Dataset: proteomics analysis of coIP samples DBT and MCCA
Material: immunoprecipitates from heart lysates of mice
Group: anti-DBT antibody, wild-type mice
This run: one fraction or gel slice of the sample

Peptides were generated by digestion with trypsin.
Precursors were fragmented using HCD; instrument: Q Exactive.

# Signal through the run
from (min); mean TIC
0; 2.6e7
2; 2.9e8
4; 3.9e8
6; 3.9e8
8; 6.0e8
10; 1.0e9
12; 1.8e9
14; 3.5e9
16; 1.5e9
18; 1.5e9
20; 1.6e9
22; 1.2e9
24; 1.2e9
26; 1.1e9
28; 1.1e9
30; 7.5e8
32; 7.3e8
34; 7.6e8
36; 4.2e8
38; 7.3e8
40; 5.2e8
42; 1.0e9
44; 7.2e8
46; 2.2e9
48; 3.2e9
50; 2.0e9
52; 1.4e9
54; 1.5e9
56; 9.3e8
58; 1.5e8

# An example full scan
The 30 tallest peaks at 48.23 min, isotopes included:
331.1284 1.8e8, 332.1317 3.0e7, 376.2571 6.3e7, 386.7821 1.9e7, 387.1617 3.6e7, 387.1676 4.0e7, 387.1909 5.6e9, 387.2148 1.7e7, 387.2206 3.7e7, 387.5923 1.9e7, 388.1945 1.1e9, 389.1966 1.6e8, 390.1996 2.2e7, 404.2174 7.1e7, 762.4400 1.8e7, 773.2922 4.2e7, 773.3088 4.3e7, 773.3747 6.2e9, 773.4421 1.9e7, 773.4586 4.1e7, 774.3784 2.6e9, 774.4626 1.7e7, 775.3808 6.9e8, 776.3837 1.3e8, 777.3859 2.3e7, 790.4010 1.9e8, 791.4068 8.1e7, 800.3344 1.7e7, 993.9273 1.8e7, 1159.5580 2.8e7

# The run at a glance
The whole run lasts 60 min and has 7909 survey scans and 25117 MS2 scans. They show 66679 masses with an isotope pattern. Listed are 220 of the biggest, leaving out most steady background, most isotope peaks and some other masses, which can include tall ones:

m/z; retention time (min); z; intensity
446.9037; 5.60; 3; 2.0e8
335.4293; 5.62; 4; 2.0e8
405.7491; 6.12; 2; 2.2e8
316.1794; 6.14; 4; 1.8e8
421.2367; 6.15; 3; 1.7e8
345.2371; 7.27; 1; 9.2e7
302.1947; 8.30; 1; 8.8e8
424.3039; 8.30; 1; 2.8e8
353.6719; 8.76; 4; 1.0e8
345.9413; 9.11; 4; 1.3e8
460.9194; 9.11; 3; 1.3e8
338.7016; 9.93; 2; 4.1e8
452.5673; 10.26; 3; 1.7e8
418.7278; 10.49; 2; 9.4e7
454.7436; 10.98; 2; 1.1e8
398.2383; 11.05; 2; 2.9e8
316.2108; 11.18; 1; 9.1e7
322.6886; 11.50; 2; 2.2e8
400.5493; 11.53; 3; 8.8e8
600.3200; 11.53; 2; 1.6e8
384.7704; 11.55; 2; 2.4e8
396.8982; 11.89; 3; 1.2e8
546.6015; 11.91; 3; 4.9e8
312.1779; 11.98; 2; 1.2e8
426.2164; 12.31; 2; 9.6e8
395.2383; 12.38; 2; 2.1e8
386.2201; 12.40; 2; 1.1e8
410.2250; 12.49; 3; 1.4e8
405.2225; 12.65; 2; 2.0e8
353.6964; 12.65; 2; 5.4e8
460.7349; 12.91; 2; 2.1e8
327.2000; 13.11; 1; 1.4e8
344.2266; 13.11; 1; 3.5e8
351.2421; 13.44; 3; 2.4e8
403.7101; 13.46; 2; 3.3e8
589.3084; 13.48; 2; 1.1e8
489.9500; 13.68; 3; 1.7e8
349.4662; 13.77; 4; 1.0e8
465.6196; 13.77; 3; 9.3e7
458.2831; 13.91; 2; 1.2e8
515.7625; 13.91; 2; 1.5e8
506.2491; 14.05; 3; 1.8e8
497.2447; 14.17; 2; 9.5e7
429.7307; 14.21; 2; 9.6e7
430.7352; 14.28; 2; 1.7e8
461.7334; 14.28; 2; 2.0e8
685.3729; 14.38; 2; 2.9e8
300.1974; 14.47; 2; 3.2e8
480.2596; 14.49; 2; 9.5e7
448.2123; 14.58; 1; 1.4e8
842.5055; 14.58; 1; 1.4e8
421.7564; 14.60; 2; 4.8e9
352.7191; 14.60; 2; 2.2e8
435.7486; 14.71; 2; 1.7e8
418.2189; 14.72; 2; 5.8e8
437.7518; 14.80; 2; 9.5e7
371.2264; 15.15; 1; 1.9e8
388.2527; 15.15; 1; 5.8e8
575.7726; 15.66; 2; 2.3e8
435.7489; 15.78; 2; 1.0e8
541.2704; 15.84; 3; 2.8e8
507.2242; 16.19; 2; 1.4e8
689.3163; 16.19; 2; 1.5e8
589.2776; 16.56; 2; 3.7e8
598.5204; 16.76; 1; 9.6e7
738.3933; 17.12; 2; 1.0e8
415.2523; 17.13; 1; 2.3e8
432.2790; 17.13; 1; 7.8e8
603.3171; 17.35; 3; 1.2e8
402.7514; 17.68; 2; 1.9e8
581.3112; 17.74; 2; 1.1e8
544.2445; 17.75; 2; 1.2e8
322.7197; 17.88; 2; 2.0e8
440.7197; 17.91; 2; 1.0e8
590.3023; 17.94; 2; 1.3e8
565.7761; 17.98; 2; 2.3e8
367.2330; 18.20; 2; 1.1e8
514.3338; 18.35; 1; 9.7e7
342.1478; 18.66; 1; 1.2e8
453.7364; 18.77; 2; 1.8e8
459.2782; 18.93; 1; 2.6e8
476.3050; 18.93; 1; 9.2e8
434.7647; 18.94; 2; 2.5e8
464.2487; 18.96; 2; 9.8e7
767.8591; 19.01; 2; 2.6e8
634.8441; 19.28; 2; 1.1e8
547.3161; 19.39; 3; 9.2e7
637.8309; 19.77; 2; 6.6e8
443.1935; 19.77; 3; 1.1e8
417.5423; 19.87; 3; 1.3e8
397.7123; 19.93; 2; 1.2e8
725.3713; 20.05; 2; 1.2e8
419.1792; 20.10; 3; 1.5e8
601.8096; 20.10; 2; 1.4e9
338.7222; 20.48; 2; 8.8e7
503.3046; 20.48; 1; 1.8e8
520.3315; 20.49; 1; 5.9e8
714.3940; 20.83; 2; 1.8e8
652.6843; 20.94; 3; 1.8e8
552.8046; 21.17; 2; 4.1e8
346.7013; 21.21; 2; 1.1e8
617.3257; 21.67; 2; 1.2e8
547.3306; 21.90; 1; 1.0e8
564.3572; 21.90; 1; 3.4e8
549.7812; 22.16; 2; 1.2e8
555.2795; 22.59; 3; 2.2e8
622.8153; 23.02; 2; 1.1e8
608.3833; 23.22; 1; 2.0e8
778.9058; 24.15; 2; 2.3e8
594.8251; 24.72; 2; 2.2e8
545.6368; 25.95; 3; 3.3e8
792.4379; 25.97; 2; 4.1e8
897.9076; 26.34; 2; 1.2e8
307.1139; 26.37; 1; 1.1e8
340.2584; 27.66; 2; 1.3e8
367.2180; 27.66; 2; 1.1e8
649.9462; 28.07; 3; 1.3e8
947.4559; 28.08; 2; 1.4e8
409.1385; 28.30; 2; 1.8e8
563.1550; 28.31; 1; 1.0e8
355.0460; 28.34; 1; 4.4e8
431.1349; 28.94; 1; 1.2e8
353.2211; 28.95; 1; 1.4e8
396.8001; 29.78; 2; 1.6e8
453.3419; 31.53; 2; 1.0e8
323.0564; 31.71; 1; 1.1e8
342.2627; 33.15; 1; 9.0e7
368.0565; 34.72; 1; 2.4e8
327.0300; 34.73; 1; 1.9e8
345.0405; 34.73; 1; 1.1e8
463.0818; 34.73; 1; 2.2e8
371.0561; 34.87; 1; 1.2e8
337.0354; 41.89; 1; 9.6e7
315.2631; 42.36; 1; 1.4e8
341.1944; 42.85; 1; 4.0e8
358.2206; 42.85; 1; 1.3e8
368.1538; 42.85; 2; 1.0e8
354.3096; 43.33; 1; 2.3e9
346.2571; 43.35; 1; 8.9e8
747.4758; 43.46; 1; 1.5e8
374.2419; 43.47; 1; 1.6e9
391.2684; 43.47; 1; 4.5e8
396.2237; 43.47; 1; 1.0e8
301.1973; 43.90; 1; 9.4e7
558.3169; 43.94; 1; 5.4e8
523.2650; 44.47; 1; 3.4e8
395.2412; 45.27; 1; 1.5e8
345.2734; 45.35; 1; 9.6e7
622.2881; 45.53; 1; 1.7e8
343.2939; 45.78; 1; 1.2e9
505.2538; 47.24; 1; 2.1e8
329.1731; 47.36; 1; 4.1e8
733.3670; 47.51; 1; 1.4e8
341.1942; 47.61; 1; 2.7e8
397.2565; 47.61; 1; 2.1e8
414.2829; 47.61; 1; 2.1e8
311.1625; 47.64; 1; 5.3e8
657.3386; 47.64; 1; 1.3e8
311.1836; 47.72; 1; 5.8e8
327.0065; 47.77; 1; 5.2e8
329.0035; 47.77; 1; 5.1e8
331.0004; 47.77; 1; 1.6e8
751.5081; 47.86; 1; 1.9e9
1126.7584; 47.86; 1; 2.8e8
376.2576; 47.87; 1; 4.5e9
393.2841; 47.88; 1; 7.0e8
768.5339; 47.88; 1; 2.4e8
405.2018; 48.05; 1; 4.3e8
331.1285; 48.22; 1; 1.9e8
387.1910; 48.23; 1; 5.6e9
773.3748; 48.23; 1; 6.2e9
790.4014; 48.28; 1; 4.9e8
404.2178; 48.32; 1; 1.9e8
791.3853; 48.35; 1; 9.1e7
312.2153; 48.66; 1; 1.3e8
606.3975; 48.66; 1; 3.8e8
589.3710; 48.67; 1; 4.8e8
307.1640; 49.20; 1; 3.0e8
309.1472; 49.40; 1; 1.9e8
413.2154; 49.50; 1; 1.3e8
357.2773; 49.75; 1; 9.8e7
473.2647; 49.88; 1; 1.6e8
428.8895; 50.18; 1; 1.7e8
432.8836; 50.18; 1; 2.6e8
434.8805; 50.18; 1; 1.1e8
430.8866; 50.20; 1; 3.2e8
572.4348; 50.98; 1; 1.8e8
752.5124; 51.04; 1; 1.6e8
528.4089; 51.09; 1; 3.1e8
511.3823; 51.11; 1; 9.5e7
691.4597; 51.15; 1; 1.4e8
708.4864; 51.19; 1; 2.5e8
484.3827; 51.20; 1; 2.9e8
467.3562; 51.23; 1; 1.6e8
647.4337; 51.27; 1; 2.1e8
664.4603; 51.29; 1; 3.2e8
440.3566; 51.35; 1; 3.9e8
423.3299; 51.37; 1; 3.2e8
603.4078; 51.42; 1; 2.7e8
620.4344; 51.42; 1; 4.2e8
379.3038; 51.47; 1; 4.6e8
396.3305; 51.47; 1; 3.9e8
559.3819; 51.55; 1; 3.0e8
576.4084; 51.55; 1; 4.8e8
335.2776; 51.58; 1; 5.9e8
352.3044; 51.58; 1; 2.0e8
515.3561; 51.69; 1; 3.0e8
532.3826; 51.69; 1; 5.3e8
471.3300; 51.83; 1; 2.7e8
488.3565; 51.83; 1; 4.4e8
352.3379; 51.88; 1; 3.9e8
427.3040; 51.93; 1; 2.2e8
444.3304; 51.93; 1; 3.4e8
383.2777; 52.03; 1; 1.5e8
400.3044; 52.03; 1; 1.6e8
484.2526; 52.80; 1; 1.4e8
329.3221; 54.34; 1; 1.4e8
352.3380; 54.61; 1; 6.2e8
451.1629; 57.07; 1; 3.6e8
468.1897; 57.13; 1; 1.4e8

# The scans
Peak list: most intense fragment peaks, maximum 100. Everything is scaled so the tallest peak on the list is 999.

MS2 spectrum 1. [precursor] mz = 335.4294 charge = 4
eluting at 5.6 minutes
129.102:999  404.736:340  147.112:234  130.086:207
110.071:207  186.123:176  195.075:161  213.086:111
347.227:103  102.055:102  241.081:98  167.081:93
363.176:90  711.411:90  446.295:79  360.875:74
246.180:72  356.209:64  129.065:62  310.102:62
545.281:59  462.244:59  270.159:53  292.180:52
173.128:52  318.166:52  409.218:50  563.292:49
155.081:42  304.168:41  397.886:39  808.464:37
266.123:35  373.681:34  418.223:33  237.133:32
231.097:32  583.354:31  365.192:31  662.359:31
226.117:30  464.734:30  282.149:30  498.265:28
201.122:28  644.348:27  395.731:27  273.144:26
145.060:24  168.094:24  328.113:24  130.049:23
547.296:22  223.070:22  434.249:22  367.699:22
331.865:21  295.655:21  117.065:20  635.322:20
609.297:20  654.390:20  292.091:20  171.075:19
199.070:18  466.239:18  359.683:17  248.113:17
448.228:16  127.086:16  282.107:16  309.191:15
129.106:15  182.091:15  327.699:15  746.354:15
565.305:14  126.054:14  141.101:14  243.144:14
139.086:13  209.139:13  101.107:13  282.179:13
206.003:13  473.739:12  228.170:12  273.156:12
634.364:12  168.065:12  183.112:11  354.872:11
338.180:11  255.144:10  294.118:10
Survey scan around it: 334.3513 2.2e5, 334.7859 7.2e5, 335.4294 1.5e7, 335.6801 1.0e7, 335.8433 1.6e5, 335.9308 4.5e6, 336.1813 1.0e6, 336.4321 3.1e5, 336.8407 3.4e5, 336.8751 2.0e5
What it could be:
  EESGKPGAHVTVK [99%]
What each peak is: y1-H2O = 129.102; y8++ = 404.736; y1 = 147.112; y1-NH3 = 130.086; immonium H = 110.071; y3 = 347.227; a1 = 102.055; b2-H2O = 241.081; internal-PGAH = 363.176; y7 = 711.411; y4 = 446.295; y11+++ = 360.875; y2 = 246.180; y7++ = 356.209; internal-PGAHV = 462.244; y8+++ = 270.159; y5++ = 292.180; internal-AHVT = 409.218; internal-PGAHVT = 563.292; y8 = 808.464; b5++ = 266.123; a2 = 231.097; y5 = 583.354; internal-GAHV = 365.192; internal-PGA = 226.117; y8-H2O++ = 395.731; b3-H2O = 328.113; y10+++ = 331.865; y6 = 654.390; y6++ = 327.699; immonium K = 101.107; y2-H2O = 228.170; internal-SGK = 273.156; internal-HVT = 338.180; internal-SGK-H2O = 255.144

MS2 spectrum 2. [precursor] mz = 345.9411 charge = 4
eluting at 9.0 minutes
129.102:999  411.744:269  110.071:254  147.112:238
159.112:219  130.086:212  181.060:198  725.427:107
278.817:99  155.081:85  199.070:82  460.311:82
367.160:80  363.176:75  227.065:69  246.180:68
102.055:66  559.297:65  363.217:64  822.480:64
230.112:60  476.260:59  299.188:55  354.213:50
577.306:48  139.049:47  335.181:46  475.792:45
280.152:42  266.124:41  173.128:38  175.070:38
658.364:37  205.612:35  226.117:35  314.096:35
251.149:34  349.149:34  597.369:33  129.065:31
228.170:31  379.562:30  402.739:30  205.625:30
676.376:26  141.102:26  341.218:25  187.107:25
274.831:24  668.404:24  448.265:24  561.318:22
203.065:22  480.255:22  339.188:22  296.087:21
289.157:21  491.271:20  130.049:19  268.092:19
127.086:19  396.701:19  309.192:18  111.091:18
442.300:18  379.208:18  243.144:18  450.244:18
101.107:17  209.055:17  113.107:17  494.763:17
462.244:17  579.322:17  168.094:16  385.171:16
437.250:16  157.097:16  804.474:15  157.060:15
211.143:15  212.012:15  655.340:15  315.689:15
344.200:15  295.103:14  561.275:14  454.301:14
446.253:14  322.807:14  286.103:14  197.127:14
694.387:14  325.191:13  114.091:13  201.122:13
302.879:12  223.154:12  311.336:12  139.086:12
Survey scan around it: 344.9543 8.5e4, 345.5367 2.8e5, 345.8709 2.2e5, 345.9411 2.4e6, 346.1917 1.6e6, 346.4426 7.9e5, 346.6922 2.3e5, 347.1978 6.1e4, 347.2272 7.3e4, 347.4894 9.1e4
What it could be:
  EDSVKPGAHLTVK [99%]
What each peak is: y1-H2O = 129.102; y8++ = 411.744; immonium H = 110.071; y1 = 147.112; y1-NH3 = 130.086; y7 = 725.427; y4 = 460.311; internal-PGAH = 363.176; b2-H2O = 227.065; y2 = 246.180; a1 = 102.055; y7++ = 363.217; y8 = 822.480; internal-PGAHL = 476.260; y5++ = 299.188; y7-H2O++ = 354.213; internal-PGAHLT = 577.306; y9++ = 475.792; internal-GAH = 266.124; internal-PGA = 226.117; b3-H2O = 314.096; y5 = 597.369; y2-H2O = 228.170; y11+++ = 379.562; y8-H2O++ = 402.739; y8+++ = 274.831; y6 = 668.404; y4-H2O = 442.300; internal-GAHL = 379.208; immonium K = 101.107; y8-H2O = 804.474

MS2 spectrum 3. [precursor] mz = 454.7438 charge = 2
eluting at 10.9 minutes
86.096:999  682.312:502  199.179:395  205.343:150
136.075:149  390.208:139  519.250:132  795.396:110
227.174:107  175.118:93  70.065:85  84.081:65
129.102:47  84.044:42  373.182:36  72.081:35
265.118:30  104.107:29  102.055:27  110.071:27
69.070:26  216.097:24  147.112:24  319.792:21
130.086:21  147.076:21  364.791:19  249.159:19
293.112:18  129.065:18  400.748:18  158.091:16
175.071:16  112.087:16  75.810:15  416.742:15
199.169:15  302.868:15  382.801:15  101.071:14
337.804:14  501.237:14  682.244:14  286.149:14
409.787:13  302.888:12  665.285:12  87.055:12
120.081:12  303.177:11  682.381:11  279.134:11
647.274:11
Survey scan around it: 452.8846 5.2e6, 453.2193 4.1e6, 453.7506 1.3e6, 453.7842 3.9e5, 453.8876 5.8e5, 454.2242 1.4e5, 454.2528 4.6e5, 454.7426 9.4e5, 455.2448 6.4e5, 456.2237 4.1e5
What it could be:
  ILYESQR [99%]
What each peak is: immonium L/I = 86.096; y5 = 682.312; a2 = 199.179; immonium Y = 136.075; y3 = 390.208; y4 = 519.250; y6 = 795.396; b2 = 227.174; y1 = 175.118; immonium E-H2O = 84.044; y3-NH3 = 373.182; internal-YE-CO = 265.118; immonium E = 102.055; internal-SQ = 216.097; internal-YE = 293.112; y1-NH3 = 158.091; immonium R-NH3 = 112.087; immonium Q = 101.071; y4-H2O = 501.237; y2-NH3 = 286.149; y5-NH3 = 665.285; y2 = 303.177

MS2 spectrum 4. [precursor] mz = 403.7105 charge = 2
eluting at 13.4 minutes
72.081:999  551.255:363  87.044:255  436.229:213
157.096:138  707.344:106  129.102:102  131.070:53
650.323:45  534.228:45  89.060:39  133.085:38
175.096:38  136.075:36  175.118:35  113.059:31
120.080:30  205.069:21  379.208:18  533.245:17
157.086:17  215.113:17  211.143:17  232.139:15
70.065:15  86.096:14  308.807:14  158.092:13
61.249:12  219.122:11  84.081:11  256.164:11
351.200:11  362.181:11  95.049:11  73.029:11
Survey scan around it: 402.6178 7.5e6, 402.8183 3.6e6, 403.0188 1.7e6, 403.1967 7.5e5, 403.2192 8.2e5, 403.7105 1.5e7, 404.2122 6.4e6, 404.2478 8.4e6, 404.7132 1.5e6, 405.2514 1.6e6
What it could be:
  VGVN(deam)GFGR [99%]
What each peak is: immonium V = 72.081; y5 = 551.255; y4 = 436.229; b2 = 157.096; y7 = 707.344; a2 = 129.102; y6 = 650.323; y5-NH3 = 534.228; y1 = 175.118; immonium F = 120.080; y3 = 379.208; y2-NH3 = 215.113; y2 = 232.139; y1-NH3 = 158.092; b3 = 256.164; y3-NH3 = 362.181

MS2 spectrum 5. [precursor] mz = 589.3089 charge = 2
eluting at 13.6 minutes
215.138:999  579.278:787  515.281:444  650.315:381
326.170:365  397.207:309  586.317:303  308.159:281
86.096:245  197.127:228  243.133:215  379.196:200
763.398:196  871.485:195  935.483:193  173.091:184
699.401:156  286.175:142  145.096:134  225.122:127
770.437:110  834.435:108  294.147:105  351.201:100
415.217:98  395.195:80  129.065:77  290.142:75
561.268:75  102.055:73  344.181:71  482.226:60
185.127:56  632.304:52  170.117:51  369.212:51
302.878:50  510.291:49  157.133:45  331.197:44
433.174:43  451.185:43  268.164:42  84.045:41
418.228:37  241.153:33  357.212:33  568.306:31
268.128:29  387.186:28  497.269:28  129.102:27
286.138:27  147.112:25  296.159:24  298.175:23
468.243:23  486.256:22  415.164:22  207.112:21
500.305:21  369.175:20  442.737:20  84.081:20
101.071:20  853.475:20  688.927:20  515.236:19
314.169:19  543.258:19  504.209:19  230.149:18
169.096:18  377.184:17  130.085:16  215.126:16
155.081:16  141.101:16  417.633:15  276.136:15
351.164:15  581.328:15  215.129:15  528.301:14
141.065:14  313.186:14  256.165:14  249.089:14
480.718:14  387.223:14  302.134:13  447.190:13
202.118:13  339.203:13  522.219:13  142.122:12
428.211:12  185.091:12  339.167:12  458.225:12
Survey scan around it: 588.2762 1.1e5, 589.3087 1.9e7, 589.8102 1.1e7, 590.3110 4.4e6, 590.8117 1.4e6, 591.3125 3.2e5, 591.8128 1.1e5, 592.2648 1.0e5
What it could be:
  EITALAPSTM(ox)K [99%]
What each peak is: a2 = 215.138; y5 = 579.278; y5-CH4SO = 515.281; y6 = 650.315; b3-H2O = 326.170; b4-H2O = 397.207; y6-CH4SO = 586.317; immonium L/I = 86.096; b2 = 243.133; y7 = 763.398; y9-CH4SO = 871.485; y9 = 935.483; internal-TA = 173.091; y7-CH4SO = 699.401; internal-ITA = 286.175; internal-TA-CO = 145.096; b2-H2O = 225.122; y8-CH4SO = 770.437; y8 = 834.435; y2 = 294.147; b4 = 415.217; y3 = 395.195; y5++ = 290.142; y5-H2O = 561.268; a1 = 102.055; b3 = 344.181; y4 = 482.226; internal-AL = 185.127; y6-H2O = 632.304; internal-LAPS = 369.212; b5-H2O = 510.291; internal-AL-CO = 157.133; y3-CH4SO = 331.197; internal-PSTM(ox) = 433.174; internal-ITA-H2O = 268.164; immonium E-H2O = 84.045; y4-CH4SO = 418.228; internal-TALA = 357.212; internal-PST-H2O = 268.128; y1-H2O = 129.102; internal-PST = 286.138; y1 = 147.112; y9++ = 468.243; a5 = 500.305; immonium K-NH3 = 84.081; y2-CH4SO = 230.149; internal-AP = 169.096; y3-H2O = 377.184; y1-NH3 = 130.085; internal-TA-H2O = 155.081; internal-AP-CO = 141.101; y2-H2O = 276.136; b6-H2O = 581.328; b5 = 528.301; internal-ALA = 256.165; internal-TM(ox) = 249.089; a4 = 387.223; internal-PS = 185.091

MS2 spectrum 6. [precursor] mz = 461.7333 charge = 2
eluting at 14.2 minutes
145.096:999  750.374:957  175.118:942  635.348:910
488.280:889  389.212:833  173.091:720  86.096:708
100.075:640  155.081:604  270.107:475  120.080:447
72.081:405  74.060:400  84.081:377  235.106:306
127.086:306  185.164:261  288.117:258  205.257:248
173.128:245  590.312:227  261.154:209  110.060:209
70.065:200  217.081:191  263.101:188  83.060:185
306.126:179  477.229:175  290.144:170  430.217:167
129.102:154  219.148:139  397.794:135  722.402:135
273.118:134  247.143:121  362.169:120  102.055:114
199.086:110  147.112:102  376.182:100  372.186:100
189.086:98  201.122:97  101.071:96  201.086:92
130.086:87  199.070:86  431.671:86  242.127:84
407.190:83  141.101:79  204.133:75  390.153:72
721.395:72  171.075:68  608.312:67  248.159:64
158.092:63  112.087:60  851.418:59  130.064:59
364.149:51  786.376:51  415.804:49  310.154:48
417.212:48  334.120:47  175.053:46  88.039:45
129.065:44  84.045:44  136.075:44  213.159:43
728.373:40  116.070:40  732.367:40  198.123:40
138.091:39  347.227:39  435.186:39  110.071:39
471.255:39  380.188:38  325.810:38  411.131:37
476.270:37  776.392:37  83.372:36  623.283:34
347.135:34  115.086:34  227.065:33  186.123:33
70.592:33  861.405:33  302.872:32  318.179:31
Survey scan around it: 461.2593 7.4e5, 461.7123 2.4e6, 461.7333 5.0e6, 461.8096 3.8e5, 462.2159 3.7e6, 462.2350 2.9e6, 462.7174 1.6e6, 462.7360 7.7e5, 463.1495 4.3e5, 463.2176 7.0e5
What it could be:
  ATDFVVDR [99%]
What each peak is: a2 = 145.096; y6 = 750.374; y1 = 175.118; y5 = 635.348; y4 = 488.280; y3 = 389.212; b2 = 173.091; b2-H2O = 155.081; b3-H2O = 270.107; immonium F = 120.080; immonium V = 72.081; immonium T = 74.060; internal-DF-CO = 235.106; b3 = 288.117; internal-TD = 217.081; internal-DF = 263.101; y2 = 290.144; internal-FV-CO = 219.148; y2-NH3 = 273.118; internal-FV = 247.143; internal-DFV = 362.169; y3-NH3 = 372.186; internal-TD-CO = 189.086; internal-TD-H2O = 199.070; a4 = 407.190; y1-NH3 = 158.092; immonium R-NH3 = 112.087; y7 = 851.418; internal-TDF = 364.149; y7-H2O++ = 417.212; immonium D = 88.039; y6-H2O = 732.367; b4 = 435.186; y4-NH3 = 471.255; y5++ = 318.179

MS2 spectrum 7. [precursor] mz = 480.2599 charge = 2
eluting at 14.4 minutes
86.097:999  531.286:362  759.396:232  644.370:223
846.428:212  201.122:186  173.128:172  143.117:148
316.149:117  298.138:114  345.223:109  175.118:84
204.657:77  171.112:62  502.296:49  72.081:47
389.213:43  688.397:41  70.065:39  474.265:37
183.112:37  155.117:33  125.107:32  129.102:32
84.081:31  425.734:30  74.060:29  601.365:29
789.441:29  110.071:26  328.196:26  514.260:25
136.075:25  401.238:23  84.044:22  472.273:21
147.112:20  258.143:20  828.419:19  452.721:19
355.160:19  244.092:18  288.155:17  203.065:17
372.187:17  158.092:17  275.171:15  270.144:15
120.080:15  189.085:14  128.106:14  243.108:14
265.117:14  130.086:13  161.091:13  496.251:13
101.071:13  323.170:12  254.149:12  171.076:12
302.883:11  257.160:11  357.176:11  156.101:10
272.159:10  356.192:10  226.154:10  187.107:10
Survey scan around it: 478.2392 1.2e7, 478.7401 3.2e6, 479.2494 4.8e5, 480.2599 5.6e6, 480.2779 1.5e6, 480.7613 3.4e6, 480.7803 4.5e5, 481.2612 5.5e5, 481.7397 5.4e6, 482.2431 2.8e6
What it could be:
  LSDIGEGIR [99%]
What each peak is: immonium L/I = 86.097; y5 = 531.286; y7 = 759.396; y6 = 644.370; y8 = 846.428; b2 = 201.122; a2 = 173.128; internal-IG-CO = 143.117; b3 = 316.149; b3-H2O = 298.138; y3 = 345.223; y1 = 175.118; internal-IG = 171.112; y4 = 474.265; b2-H2O = 183.112; y3-NH3 = 328.196; y5-NH3 = 514.260; immonium E-H2O = 84.044; y8-H2O = 828.419; internal-GEG = 244.092; a3 = 288.155; internal-SD = 203.065; y1-NH3 = 158.092; internal-IGEG = 357.176

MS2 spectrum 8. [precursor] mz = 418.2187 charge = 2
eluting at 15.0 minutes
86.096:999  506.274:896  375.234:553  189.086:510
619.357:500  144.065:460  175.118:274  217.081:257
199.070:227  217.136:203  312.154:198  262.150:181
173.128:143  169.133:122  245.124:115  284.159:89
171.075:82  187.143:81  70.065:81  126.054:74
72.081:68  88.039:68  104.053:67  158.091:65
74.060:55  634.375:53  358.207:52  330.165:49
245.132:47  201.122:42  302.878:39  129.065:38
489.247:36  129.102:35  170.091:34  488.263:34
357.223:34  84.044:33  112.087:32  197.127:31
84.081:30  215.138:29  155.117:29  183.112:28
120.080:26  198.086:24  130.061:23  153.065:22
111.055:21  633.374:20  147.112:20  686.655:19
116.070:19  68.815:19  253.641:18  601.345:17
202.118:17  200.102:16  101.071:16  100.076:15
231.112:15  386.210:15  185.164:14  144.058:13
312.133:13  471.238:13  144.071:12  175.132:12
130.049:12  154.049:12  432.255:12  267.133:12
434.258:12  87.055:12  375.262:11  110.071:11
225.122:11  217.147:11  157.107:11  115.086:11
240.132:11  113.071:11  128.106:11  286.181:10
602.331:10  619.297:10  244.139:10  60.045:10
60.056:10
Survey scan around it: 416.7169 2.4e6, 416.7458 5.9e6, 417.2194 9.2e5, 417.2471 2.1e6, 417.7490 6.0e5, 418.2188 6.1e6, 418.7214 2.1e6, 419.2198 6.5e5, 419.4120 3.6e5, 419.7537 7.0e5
What it could be:
  DTLMISR [95%]
What each peak is: immonium L/I = 86.096; y4 = 506.274; y3 = 375.234; a2 = 189.086; y5 = 619.357; y1 = 175.118; b2 = 217.081; b2-H2O = 199.070; internal-LM-CO = 217.136; b3-H2O = 312.154; y2 = 262.150; internal-IS-CO = 173.128; y2-NH3 = 245.124; internal-TL-CO = 187.143; a1 = 88.039; immonium M = 104.053; y1-NH3 = 158.091; immonium T = 74.060; y3-NH3 = 358.207; b3 = 330.165; internal-LM = 245.132; internal-IS = 201.122; y4-NH3 = 489.247; y4-H2O = 488.263; y3-H2O = 357.223; immonium R-NH3 = 112.087; internal-TL-H2O = 197.127; internal-TL = 215.138; internal-IS-H2O = 183.112; y4++ = 253.641; y5-H2O = 601.345; y1-H2O = 157.107; y5-NH3 = 602.331; y2-H2O = 244.139; immonium S = 60.045

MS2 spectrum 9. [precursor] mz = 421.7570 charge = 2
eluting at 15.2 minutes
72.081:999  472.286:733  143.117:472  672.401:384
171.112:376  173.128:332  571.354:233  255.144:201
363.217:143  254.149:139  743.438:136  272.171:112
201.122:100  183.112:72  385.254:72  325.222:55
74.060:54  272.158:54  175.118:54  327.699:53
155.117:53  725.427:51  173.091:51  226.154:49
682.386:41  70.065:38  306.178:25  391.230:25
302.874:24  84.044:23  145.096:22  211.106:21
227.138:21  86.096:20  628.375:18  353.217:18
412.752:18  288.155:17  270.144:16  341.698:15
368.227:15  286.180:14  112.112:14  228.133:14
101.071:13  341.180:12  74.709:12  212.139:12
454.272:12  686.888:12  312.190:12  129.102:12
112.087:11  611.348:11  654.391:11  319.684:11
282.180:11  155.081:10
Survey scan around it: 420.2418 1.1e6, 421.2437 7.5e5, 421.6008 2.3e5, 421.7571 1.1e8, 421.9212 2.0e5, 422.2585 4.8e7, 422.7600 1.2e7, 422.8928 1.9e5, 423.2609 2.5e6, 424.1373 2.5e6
What it could be:
  VATVSLPR [99%]
What each peak is: immonium V = 72.081; y4 = 472.286; a2 = 143.117; y6 = 672.401; b2 = 171.112; internal-TV-CO = 173.128; y2-NH3 = 255.144; y7-H2O++ = 363.217; b3-H2O = 254.149; y7 = 743.438; y2 = 272.171; internal-TV = 201.122; internal-TV-H2O = 183.112; y3 = 385.254; immonium T = 74.060; b3 = 272.158; y1 = 175.118; y6-H2O++ = 327.699; y7-H2O = 725.427; internal-AT = 173.091; immonium P = 70.065; internal-AT-CO = 145.096; immonium L/I = 86.096; b4-H2O = 353.217; precursor-H2O++ = 412.752; internal-TVS = 288.155; internal-TVS-H2O = 270.144; y3-NH3 = 368.227; y5++ = 286.180; y4-NH3++ = 228.133; y4-H2O = 454.272; immonium R-NH3 = 112.087; y6-H2O = 654.391; internal-AT-H2O = 155.081

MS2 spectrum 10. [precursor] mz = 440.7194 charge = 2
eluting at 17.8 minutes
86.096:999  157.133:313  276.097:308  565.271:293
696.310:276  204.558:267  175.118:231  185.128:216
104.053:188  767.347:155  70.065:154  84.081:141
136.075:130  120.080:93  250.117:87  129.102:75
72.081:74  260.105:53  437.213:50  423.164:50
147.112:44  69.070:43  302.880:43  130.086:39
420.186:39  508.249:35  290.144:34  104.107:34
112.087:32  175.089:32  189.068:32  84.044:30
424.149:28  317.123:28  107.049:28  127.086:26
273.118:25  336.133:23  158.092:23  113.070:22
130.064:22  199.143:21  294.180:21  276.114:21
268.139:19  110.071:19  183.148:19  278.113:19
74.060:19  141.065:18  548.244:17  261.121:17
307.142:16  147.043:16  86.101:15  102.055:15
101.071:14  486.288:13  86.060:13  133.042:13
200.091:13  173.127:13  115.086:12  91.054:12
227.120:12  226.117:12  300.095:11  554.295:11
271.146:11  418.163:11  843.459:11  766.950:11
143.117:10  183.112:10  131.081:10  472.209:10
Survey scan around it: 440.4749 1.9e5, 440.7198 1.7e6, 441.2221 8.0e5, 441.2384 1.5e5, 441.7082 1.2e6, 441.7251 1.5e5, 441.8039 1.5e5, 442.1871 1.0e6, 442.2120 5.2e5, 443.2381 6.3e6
What it could be:
  IAMGAFDR [99%]
What each peak is: immonium L/I = 86.096; a2 = 157.133; y5 = 565.271; y6 = 696.310; y1 = 175.118; b2 = 185.128; immonium M = 104.053; y7 = 767.347; immonium F = 120.080; internal-AMG = 260.105; y3 = 437.213; y3-NH3 = 420.186; y4 = 508.249; y2 = 290.144; immonium R-NH3 = 112.087; internal-MG = 189.068; y2-NH3 = 273.118; y1-NH3 = 158.092; y5-NH3 = 548.244

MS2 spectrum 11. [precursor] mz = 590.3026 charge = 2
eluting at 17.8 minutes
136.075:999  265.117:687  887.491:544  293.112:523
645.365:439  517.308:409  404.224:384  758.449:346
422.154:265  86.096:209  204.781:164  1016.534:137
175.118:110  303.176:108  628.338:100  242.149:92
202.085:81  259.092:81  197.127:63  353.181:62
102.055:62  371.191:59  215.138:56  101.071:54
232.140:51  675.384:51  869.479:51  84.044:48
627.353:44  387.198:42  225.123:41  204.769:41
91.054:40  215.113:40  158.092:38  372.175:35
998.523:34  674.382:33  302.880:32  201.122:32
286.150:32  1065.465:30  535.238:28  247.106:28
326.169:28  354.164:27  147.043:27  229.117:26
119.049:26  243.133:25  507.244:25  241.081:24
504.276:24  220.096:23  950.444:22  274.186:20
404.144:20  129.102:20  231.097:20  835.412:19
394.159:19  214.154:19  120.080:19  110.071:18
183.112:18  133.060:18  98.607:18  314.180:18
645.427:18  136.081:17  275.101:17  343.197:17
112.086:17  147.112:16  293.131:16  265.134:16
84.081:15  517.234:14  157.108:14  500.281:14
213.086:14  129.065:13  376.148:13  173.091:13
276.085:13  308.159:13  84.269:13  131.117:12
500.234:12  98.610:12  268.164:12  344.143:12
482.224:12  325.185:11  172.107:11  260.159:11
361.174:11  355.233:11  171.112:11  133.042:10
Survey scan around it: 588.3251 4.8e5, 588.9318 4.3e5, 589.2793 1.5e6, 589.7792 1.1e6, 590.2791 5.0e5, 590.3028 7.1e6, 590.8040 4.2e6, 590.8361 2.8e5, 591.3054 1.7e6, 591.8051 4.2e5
What it could be:
  YEELQITAGR [99%]
What each peak is: immonium Y = 136.075; a2 = 265.117; y8 = 887.491; b2 = 293.112; y6 = 645.365; y5 = 517.308; y4 = 404.224; y7 = 758.449; b3 = 422.154; immonium L/I = 86.096; y9 = 1016.534; y1 = 175.118; y3 = 303.176; y6-NH3 = 628.338; internal-LQ = 242.149; internal-EE = 259.092; internal-IT-H2O = 197.127; internal-ELQ-H2O = 353.181; immonium E = 102.055; internal-ELQ = 371.191; internal-IT = 215.138; immonium Q = 101.071; y2 = 232.140; y8-H2O = 869.479; immonium E-H2O = 84.044; y6-H2O = 627.353; y4-NH3 = 387.198; internal-EL-H2O = 225.123; y2-NH3 = 215.113; y1-NH3 = 158.092; internal-EEL = 372.175; y9-H2O = 998.523; y3-NH3 = 286.150; b4 = 535.238; internal-EEL-H2O = 354.164; internal-EL = 243.133; a4 = 507.244; internal-EE-H2O = 241.081; b3-H2O = 404.144; internal-EE-CO = 231.097; a3 = 394.159; internal-LQ-CO = 214.154; y6-H2O++ = 314.180; b2-H2O = 275.101; internal-QIT = 343.197; immonium R-NH3 = 112.086; y1-H2O = 157.108; y5-NH3 = 500.281; internal-AG = 129.065; internal-TA = 173.091; internal-EELQ = 500.234; internal-QIT-H2O = 325.185; internal-LQI = 355.233

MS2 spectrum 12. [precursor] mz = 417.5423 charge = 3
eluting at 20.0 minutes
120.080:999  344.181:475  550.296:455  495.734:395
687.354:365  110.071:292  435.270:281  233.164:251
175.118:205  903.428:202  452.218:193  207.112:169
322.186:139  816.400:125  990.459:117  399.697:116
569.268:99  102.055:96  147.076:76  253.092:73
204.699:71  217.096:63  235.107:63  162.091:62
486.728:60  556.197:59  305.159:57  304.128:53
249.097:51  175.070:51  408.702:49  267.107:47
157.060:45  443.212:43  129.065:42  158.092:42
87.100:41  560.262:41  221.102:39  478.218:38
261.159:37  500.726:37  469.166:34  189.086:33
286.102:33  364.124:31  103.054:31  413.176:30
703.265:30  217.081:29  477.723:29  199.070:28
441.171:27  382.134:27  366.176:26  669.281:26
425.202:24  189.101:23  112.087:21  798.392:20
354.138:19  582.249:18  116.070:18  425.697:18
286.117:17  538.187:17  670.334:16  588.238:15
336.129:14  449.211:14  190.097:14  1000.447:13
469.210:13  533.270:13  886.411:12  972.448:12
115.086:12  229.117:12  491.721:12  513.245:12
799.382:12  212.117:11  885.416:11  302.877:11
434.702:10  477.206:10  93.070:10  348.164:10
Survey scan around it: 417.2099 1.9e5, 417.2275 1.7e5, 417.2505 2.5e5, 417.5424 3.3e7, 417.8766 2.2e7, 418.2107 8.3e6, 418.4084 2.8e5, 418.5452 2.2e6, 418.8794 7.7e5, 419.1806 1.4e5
What it could be:
  IFSSEHDIFR [99%]
What each peak is: immonium F = 120.080; y5++ = 344.181; y4 = 550.296; y8++ = 495.734; y5 = 687.354; immonium H = 110.071; y3 = 435.270; a2 = 233.164; y1 = 175.118; y7 = 903.428; y7++ = 452.218; internal-FS-CO = 207.112; y2 = 322.186; y6 = 816.400; y8 = 990.459; y6-H2O++ = 399.697; y9++ = 569.268; immonium E = 102.055; internal-SS-CO = 147.076; internal-HD = 253.092; internal-FS-H2O = 217.096; internal-FS = 235.107; y8-H2O++ = 486.728; y2-NH3 = 305.159; internal-EH-H2O = 249.097; internal-SS = 175.070; y6++ = 408.702; internal-EH = 267.107; internal-SS-H2O = 157.060; y7-H2O++ = 443.212; y1-NH3 = 158.092; y9-H2O++ = 560.262; b2 = 261.159; internal-SEHD = 469.166; internal-SE-CO = 189.086; internal-EHD-H2O = 364.124; internal-SE = 217.081; internal-SE-H2O = 199.070; internal-SSEH = 441.171; internal-EHD = 382.134; internal-HDI = 366.176; immonium R-NH3 = 112.087; y6-H2O = 798.392; internal-SEH = 354.138; y5-NH3 = 670.334; internal-SEH-H2O = 336.129; y4-NH3 = 533.270; y7-H2O iso1 = 886.411; y8-H2O = 972.448; internal-DI = 229.117; internal-HDIF = 513.245; y7-H2O = 885.416

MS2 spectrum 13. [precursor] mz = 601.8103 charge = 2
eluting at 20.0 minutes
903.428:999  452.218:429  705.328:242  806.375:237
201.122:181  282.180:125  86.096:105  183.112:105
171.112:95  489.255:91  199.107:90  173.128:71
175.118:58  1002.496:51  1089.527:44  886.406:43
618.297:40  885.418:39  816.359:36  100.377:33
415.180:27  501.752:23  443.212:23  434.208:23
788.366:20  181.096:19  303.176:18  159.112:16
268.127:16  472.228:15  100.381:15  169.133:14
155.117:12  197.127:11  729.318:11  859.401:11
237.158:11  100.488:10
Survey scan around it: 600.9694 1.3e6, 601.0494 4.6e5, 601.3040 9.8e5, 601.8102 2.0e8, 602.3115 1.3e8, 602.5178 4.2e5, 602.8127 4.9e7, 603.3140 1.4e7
What it could be:
  LSVPTSEWQR [99%]
What each peak is: y7 = 903.428; y7++ = 452.218; y5 = 705.328; y6 = 806.375; b2 = 201.122; b3-H2O = 282.180; immonium L/I = 86.096; b2-H2O = 183.112; internal-PT-CO = 171.112; y3 = 489.255; internal-PT = 199.107; a2 = 173.128; y1 = 175.118; y8 = 1002.496; y9 = 1089.527; y7-NH3 = 886.406; y4 = 618.297; y7-H2O = 885.418; internal-PTSE = 415.180; y8++ = 501.752; y7-H2O++ = 443.212; y6-H2O = 788.366; internal-PT-H2O = 181.096; y2 = 303.176; y3-NH3 = 472.228; internal-VP-CO = 169.133; internal-VP = 197.127; internal-PTSEWQ = 729.318

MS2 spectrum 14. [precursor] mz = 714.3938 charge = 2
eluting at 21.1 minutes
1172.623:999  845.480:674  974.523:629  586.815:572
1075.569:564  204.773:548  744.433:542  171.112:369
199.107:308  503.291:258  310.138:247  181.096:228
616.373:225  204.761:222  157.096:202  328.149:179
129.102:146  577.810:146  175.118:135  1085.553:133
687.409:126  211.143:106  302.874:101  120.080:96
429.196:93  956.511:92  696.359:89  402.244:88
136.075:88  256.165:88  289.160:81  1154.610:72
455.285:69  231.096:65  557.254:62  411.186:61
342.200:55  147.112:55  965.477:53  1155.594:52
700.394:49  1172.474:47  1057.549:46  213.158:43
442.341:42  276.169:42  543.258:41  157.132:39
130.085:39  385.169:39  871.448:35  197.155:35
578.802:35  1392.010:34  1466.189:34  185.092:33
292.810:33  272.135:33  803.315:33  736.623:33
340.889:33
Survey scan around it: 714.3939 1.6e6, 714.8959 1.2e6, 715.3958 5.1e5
What it could be:
  VGVPTETGALTLNR [99%]
What each peak is: y11 = 1172.623; y8 = 845.480; y9 = 974.523; y11++ = 586.815; y10 = 1075.569; y7 = 744.433; internal-PT-CO = 171.112; internal-PT = 199.107; y4 = 503.291; internal-PTE-H2O = 310.138; internal-PT-H2O = 181.096; y5 = 616.373; b2 = 157.096; internal-PTE = 328.149; a2 = 129.102; y11-H2O++ = 577.810; y1 = 175.118; y6 = 687.409; internal-PTET = 429.196; y9-H2O = 956.511; y3 = 402.244; b3 = 256.165; y2 = 289.160; y11-H2O = 1154.610; internal-TE = 231.096; internal-PTETGA = 557.254; y11-NH3 = 1155.594; y2-NH3 = 272.135

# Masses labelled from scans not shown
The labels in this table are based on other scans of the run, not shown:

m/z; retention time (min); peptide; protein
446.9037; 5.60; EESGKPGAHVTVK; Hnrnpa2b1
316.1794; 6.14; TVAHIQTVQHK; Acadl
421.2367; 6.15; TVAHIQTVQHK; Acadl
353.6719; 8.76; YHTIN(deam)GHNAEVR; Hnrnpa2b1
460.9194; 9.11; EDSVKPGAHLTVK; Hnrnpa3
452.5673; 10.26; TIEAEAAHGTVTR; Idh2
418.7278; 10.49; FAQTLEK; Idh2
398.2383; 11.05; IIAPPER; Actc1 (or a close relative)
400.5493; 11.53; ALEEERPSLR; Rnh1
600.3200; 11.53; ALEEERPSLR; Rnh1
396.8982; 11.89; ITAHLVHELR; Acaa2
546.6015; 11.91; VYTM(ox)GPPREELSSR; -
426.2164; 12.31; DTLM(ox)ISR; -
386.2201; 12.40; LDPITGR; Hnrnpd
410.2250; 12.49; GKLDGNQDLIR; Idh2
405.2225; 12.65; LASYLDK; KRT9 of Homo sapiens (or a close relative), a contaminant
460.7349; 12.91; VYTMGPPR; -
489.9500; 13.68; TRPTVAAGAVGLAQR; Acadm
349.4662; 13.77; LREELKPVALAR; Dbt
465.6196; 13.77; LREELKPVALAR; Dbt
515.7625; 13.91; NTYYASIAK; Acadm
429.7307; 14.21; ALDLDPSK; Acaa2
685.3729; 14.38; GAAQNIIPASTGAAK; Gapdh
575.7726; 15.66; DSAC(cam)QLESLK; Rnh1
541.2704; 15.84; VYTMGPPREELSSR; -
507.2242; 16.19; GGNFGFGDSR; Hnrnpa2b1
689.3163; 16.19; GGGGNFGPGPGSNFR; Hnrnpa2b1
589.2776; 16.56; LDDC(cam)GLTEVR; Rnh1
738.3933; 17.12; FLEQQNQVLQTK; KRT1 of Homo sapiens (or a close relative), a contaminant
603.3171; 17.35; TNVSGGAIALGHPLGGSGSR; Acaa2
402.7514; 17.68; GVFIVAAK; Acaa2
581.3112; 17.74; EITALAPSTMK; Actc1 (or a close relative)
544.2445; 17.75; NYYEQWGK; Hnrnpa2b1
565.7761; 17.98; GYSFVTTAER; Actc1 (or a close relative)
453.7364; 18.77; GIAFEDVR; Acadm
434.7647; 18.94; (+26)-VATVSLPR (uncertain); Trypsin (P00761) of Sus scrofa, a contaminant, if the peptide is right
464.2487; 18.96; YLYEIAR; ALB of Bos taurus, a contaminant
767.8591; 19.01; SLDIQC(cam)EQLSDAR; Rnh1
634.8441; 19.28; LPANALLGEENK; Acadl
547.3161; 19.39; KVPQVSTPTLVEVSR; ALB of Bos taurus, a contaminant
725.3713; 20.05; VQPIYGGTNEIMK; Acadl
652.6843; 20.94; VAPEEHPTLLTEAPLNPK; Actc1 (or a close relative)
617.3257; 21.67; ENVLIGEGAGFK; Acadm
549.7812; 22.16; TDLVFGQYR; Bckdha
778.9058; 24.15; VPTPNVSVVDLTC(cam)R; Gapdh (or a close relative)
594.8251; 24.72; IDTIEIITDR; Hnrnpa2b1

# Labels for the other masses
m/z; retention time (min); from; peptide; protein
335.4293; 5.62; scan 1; EESGKPGAHVTVK; Hnrnpa2b1
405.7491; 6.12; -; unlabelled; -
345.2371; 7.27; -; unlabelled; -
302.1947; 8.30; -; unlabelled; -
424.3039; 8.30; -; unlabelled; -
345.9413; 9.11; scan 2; EDSVKPGAHLTVK; Hnrnpa3
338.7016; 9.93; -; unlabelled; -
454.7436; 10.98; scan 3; ILYESQR; Bckdha
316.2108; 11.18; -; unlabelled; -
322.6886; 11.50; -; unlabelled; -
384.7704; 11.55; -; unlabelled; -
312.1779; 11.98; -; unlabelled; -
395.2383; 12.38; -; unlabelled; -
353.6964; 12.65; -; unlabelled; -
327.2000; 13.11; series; probably a PEG-type polymer or detergent, one of a series with steps of C2H4O; -
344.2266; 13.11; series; probably a PEG-type polymer or detergent, one of a series with steps of C2H4O; -
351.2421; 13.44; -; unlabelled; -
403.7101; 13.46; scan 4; VGVN(deam)GFGR; Gapdh
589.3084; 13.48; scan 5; EITALAPSTM(ox)K; Actc1 (or a close relative)
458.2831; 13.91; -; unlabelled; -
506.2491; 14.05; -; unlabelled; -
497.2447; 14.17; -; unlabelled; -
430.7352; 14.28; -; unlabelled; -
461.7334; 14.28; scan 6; ATDFVVDR; Idh2
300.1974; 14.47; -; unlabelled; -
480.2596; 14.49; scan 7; LSDIGEGIR; Dbt
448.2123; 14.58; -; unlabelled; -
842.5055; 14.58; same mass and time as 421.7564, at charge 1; VATVSLPR; Trypsin (P00761) of Sus scrofa, a contaminant
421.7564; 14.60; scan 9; VATVSLPR; Trypsin (P00761) of Sus scrofa, a contaminant
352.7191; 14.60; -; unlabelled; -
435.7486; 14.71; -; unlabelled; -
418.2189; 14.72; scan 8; DTLMISR; -
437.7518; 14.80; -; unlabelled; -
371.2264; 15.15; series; probably a PEG-type polymer or detergent, one of a series with steps of C2H4O; -
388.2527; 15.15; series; probably a PEG-type polymer or detergent, one of a series with steps of C2H4O; -
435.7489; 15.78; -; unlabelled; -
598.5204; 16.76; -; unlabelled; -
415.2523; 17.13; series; probably a PEG-type polymer or detergent, one of a series with steps of C2H4O; -
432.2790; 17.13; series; probably a PEG-type polymer or detergent, one of a series with steps of C2H4O; -
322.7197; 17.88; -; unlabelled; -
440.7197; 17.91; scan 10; IAMGAFDR; Acadm
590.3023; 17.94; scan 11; YEELQITAGR; KRT1 of Homo sapiens (or a close relative), a contaminant
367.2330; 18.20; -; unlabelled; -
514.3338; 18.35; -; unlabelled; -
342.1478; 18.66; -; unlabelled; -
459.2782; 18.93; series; probably a PEG-type polymer or detergent, one of a series with steps of C2H4O; -
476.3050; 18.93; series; probably a PEG-type polymer or detergent, one of a series with steps of C2H4O; -
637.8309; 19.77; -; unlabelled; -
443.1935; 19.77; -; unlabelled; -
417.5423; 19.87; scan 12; IFSSEHDIFR; Acadl
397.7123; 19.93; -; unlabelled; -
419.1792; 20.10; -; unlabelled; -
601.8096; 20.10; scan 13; LSVPTSEWQR; -
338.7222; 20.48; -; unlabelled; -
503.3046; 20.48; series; probably a PEG-type polymer or detergent, one of a series with steps of C2H4O; -
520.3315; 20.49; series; probably a PEG-type polymer or detergent, one of a series with steps of C2H4O; -
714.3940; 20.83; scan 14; VGVPTETGALTLNR; Acaa2
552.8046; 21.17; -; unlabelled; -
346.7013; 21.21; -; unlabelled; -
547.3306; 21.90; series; probably a PEG-type polymer or detergent, one of a series with steps of C2H4O; -
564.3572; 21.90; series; probably a PEG-type polymer or detergent, one of a series with steps of C2H4O; -
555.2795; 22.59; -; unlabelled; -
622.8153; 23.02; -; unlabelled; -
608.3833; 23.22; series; probably a PEG-type polymer or detergent, one of a series with steps of C2H4O; -
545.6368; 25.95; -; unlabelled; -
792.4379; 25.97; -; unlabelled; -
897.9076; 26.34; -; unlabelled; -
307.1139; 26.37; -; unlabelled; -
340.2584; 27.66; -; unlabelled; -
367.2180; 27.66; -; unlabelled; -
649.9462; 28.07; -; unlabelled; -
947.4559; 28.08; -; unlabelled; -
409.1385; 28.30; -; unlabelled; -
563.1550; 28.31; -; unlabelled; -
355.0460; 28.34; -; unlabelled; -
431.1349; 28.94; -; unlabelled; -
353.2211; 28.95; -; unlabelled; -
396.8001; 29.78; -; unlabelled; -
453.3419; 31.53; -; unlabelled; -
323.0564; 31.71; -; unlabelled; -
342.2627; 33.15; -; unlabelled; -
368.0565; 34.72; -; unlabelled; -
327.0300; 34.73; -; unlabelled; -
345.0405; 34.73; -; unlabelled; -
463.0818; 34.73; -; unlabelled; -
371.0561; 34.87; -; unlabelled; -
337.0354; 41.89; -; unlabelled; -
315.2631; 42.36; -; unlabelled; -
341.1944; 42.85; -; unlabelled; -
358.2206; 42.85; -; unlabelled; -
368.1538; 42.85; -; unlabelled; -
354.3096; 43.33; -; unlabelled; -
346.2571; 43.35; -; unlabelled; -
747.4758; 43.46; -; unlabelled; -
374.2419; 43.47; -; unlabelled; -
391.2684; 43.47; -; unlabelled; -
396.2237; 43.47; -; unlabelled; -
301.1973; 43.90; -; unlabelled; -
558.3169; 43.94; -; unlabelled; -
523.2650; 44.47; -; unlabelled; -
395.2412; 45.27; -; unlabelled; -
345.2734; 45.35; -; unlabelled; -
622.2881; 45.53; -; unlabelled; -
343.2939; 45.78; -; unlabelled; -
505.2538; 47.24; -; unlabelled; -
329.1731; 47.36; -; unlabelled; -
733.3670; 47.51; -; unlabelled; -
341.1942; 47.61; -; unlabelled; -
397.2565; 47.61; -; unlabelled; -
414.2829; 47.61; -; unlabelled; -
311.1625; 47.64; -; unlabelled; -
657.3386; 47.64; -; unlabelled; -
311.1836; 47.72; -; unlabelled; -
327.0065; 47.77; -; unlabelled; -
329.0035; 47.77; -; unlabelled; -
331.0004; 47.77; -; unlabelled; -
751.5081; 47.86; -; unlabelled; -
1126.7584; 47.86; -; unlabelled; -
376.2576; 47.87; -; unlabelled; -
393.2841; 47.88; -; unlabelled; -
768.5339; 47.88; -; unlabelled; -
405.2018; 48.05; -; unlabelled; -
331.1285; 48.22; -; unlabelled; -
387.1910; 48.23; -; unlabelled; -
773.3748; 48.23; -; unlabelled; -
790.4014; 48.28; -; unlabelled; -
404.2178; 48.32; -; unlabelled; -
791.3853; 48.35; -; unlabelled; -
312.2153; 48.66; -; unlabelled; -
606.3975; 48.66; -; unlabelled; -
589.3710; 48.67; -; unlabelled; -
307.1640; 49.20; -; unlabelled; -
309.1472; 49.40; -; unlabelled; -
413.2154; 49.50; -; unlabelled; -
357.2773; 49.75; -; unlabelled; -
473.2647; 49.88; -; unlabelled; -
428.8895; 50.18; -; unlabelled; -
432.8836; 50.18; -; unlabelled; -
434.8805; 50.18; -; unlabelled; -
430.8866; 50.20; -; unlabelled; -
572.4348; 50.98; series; probably a PEG-type polymer or detergent, one of a series with steps of C2H4O; -
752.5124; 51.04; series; probably a PEG-type polymer or detergent, one of a series with steps of C2H4O; -
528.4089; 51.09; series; probably a PEG-type polymer or detergent, one of a series with steps of C2H4O; -
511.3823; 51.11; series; probably a PEG-type polymer or detergent, one of a series with steps of C2H4O; -
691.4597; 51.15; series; probably a PEG-type polymer or detergent, one of a series with steps of C2H4O; -
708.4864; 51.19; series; probably a PEG-type polymer or detergent, one of a series with steps of C2H4O; -
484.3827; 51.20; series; probably a PEG-type polymer or detergent, one of a series with steps of C2H4O; -
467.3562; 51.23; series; probably a PEG-type polymer or detergent, one of a series with steps of C2H4O; -
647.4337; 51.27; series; probably a PEG-type polymer or detergent, one of a series with steps of C2H4O; -
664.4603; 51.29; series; probably a PEG-type polymer or detergent, one of a series with steps of C2H4O; -
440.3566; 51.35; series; probably a PEG-type polymer or detergent, one of a series with steps of C2H4O; -
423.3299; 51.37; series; probably a PEG-type polymer or detergent, one of a series with steps of C2H4O; -
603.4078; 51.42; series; probably a PEG-type polymer or detergent, one of a series with steps of C2H4O; -
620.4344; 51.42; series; probably a PEG-type polymer or detergent, one of a series with steps of C2H4O; -
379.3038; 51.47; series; probably a PEG-type polymer or detergent, one of a series with steps of C2H4O; -
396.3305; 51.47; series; probably a PEG-type polymer or detergent, one of a series with steps of C2H4O; -
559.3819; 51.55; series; probably a PEG-type polymer or detergent, one of a series with steps of C2H4O; -
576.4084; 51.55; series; probably a PEG-type polymer or detergent, one of a series with steps of C2H4O; -
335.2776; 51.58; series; probably a PEG-type polymer or detergent, one of a series with steps of C2H4O; -
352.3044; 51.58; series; probably a PEG-type polymer or detergent, one of a series with steps of C2H4O; -
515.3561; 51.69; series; probably a PEG-type polymer or detergent, one of a series with steps of C2H4O; -
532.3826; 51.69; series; probably a PEG-type polymer or detergent, one of a series with steps of C2H4O; -
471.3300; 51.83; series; probably a PEG-type polymer or detergent, one of a series with steps of C2H4O; -
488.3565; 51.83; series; probably a PEG-type polymer or detergent, one of a series with steps of C2H4O; -
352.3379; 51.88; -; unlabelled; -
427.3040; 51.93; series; probably a PEG-type polymer or detergent, one of a series with steps of C2H4O; -
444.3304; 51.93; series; probably a PEG-type polymer or detergent, one of a series with steps of C2H4O; -
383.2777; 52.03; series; probably a PEG-type polymer or detergent, one of a series with steps of C2H4O; -
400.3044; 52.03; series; probably a PEG-type polymer or detergent, one of a series with steps of C2H4O; -
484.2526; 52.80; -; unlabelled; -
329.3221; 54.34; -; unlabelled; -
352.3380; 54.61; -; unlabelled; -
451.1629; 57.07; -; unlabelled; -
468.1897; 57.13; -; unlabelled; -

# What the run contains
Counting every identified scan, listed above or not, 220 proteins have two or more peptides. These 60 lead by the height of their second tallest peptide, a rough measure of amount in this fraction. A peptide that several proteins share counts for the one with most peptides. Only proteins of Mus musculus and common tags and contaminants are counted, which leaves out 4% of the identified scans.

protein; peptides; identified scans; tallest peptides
Ribonuclease inhibitor (Rnh1, Q91VI7); 14; 78; 8.8e8 3.7e8 3.6e8
Glyceraldehyde-3-phosphate dehydrogenase (Gapdh, P16858); 32; 115; 3.3e8 2.9e8 2.3e8
Actin, alpha cardiac muscle 1 (Actc1, P68033) (or a close relative); 23; 90; 2.9e8 2.3e8 1.8e8
Heterogeneous nuclear ribonucleoproteins A2/B1 (Hnrnpa2b1, O88569); 38; 136; 2.2e8 2.0e8 1.5e8
3-ketoacyl-CoA thiolase, mitochondrial (Acaa2, Q8BWT1); 35; 104; 1.9e8 1.8e8 1.2e8
Isocitrate dehydrogenase [NADP], mitochondrial (Idh2, P54071); 31; 89; 2.0e8 1.7e8 1.4e8
Medium-chain specific acyl-CoA dehydrogenase, mitochondrial (Acadm, P45952); 24; 75; 1.8e8 1.7e8 1.5e8
Long-chain specific acyl-CoA dehydrogenase, mitochondrial (Acadl, P51174); 27; 115; 1.8e8 1.3e8 1.2e8
2-oxoisovalerate dehydrogenase subunit alpha, mitochondrial (Bckdha, P50136); 33; 110; 1.2e8 1.1e8 1.1e8
Heterogeneous nuclear ribonucleoprotein D0 (Hnrnpd, Q60668); 18; 44; 1.1e8 1.1e8 8.2e7
Keratin, type II cytoskeletal 1 (KRT1, P04264, Homo sapiens), a common contaminant; 39; 92; 1.3e8 1.0e8 8.4e7
Albumin (ALB, P02769, Bos taurus), a common contaminant; 46; 114; 1.3e8 9.8e7 9.5e7
Lipoamide acyltransferase component of branched-chain alpha-keto acid dehydrogenase complex, mitochondrial (Dbt, P53395); 30; 107; 1.0e8 9.5e7 7.7e7
Keratin, type I cytoskeletal 9 (KRT9, P35527, Homo sapiens), a common contaminant; 28; 59; 2.0e8 8.4e7 4.2e7
Keratin, type I cytoskeletal 10 (KRT10, P13645, Homo sapiens), a common contaminant; 37; 70; 9.4e7 7.8e7 6.5e7
Acetyl-CoA acetyltransferase, mitochondrial (Acat1, Q8QZT1); 21; 54; 8.0e7 7.7e7 7.2e7
Cytochrome b-c1 complex subunit 2, mitochondrial (Uqcrc2, Q9DB77); 19; 58; 7.1e7 6.1e7 4.6e7
Isocitrate dehydrogenase [NAD] subunit, mitochondrial (Idh3b, Q91VA7); 24; 52; 6.6e7 5.7e7 5.1e7
Heterogeneous nuclear ribonucleoprotein A3 (Hnrnpa3, Q8BG05); 32; 100; 1.3e8 5.5e7 5.4e7
Heterogeneous nuclear ribonucleoprotein A/B (Hnrnpab, Q99020); 17; 31; 5.8e7 5.5e7 2.7e7
Elongation factor Tu, mitochondrial (Tufm, Q8BFR5); 24; 56; 7.1e7 4.9e7 3.3e7
2-oxoisovalerate dehydrogenase subunit beta, mitochondrial (Bckdhb, Q6P3A8); 15; 49; 6.2e7 4.5e7 4.0e7
Trypsin (P00761, Sus scrofa), a common contaminant; 13; 74; 4.8e9 4.2e7 3.0e7
Trifunctional enzyme subunit beta, mitochondrial (Hadhb, Q99JY0); 23; 41; 3.4e7 2.9e7 2.2e7
Keratin, type II cytoskeletal 2 epidermal (KRT2, P35908, Homo sapiens), a common contaminant; 27; 35; 3.1e7 2.7e7 2.1e7
Succinate--CoA ligase [ADP-forming] subunit beta, mitochondrial (Sucla2, Q9Z2I9); 20; 28; 3.3e7 2.7e7 2.6e7
Heterogeneous nuclear ribonucleoprotein H3 (Hnrnph3, D3Z3N4); 10; 12; 3.0e7 2.5e7 1.4e7
Heterogeneous nuclear ribonucleoproteins C1/C2 (Hnrnpc, Q9Z204); 16; 29; 6.0e7 2.4e7 1.5e7
ADP/ATP translocase 1 (Slc25a4, P48962); 18; 26; 2.6e7 2.4e7 2.1e7
Short-chain specific acyl-CoA dehydrogenase, mitochondrial (Acads, Q07417); 17; 27; 3.1e7 1.8e7 1.6e7
Nucleolysin TIAR (Tial1, P70318); 12; 16; 2.3e7 1.8e7 1.7e7
Keratin, type I cytoskeletal 14 (KRT14, P02533, Homo sapiens), a common contaminant; 22; 30; 2.3e7 1.6e7 1.4e7
Interleukin enhancer-binding factor 2 (Ilf2, Q9CXY6); 16; 24; 2.7e7 1.3e7 9.0e6
Small ribosomal subunit protein mS22 (Mrps22, Q9CXW2); 19; 30; 1.8e7 1.2e7 1.1e7
RNA binding motif protein, X-linked-like-1 (Rbmxl1, Q91VM5); 19; 23; 2.0e7 1.2e7 1.2e7
Isocitrate dehydrogenase [NAD] subunit alpha, mitochondrial (Idh3a, Q9D6R2); 13; 20; 1.7e7 1.2e7 1.1e7
Pyruvate dehydrogenase E1 component subunit beta, mitochondrial (Pdhb, Q9D051); 11; 19; 1.8e7 1.2e7 1.1e7
NADH dehydrogenase [ubiquinone] 1 alpha subcomplex subunit 10, mitochondrial (Ndufa10, Q99LC3); 12; 17; 1.7e7 1.2e7 6.2e6
Keratin, type II cytoskeletal 5 (KRT5, P13647, Homo sapiens), a common contaminant; 18; 22; 1.1e7 1.1e7 8.8e6
Heterogeneous nuclear ribonucleoprotein A1 (Hnrnpa1, P49312); 12; 19; 1.2e7 1.1e7 1.0e7
Citrate synthase, mitochondrial (Cs, Q9CZU6); 13; 18; 1.2e7 1.0e7 4.5e6
Isocitrate dehydrogenase [NAD] subunit gamma 1, mitochondrial (Idh3g, P70404); 10; 12; 1.3e7 9.9e6 9.4e6
Creatine kinase S-type, mitochondrial (Ckmt2, Q6P8J7); 17; 31; 1.3e7 9.7e6 9.0e6
Small ribosomal subunit protein mS29 (Dap3, Q9ER88); 10; 15; 1.0e7 9.4e6 8.0e6
RNA-binding protein Raly (Raly, Q64012); 8; 9; 1.2e7 9.2e6 7.1e6
Elongation factor 1-alpha 2 (Eef1a2, P62631); 9; 12; 9.7e6 8.3e6 7.2e6
Pyruvate dehydrogenase E1 component subunit alpha, somatic form, mitochondrial (Pdha1, P35486); 17; 23; 1.4e7 8.1e6 6.9e6
Small ribosomal subunit protein mS27 (Mrps27, Q8BK72); 13; 16; 9.4e6 7.8e6 6.9e6
Prostaglandin reductase-3 (Ptgr3, Q8BGC4); 9; 16; 9.8e6 7.7e6 5.7e6
Electron transfer flavoprotein subunit alpha, mitochondrial (Etfa, Q99LC5); 15; 18; 1.0e7 7.6e6 5.5e6
ATP synthase F(1) complex subunit gamma, mitochondrial (Atp5f1c, Q91VR2); 9; 13; 1.1e7 7.6e6 7.5e6
Small ribosomal subunit protein uS5m (Mrps5, Q99N87); 15; 20; 8.0e6 7.5e6 5.5e6
Short/branched chain specific acyl-CoA dehydrogenase, mitochondrial (Acadsb, Q9DBL1); 13; 17; 1.8e7 7.3e6 6.7e6
Small ribosomal subunit protein mS35 (Mrps35, Q8BJZ4); 6; 7; 9.6e6 7.1e6 5.1e6
[Pyruvate dehydrogenase (acetyl-transferring)] kinase isozyme 2, mitochondrial (Pdk2, Q9JK42); 11; 16; 7.1e6 7.0e6 5.2e6
Heterogeneous nuclear ribonucleoprotein H (Hnrnph1, O35737); 5; 6; 1.1e7 6.9e6 4.5e6
ATP synthase F(1) complex subunit alpha, mitochondrial (Atp5f1a, Q03265); 13; 15; 7.9e6 6.8e6 6.4e6
Cytochrome b-c1 complex subunit 1, mitochondrial (Uqcrc1, Q9CZ13); 11; 14; 9.8e6 6.4e6 6.1e6
Inactive ADP-ribosyltransferase ARH2 (Adprhl1, Q8BGK2); 7; 8; 1.1e7 6.2e6 5.6e6
Beta-enolase (Eno3, P21550); 13; 17; 8.1e6 6.0e6 3.0e6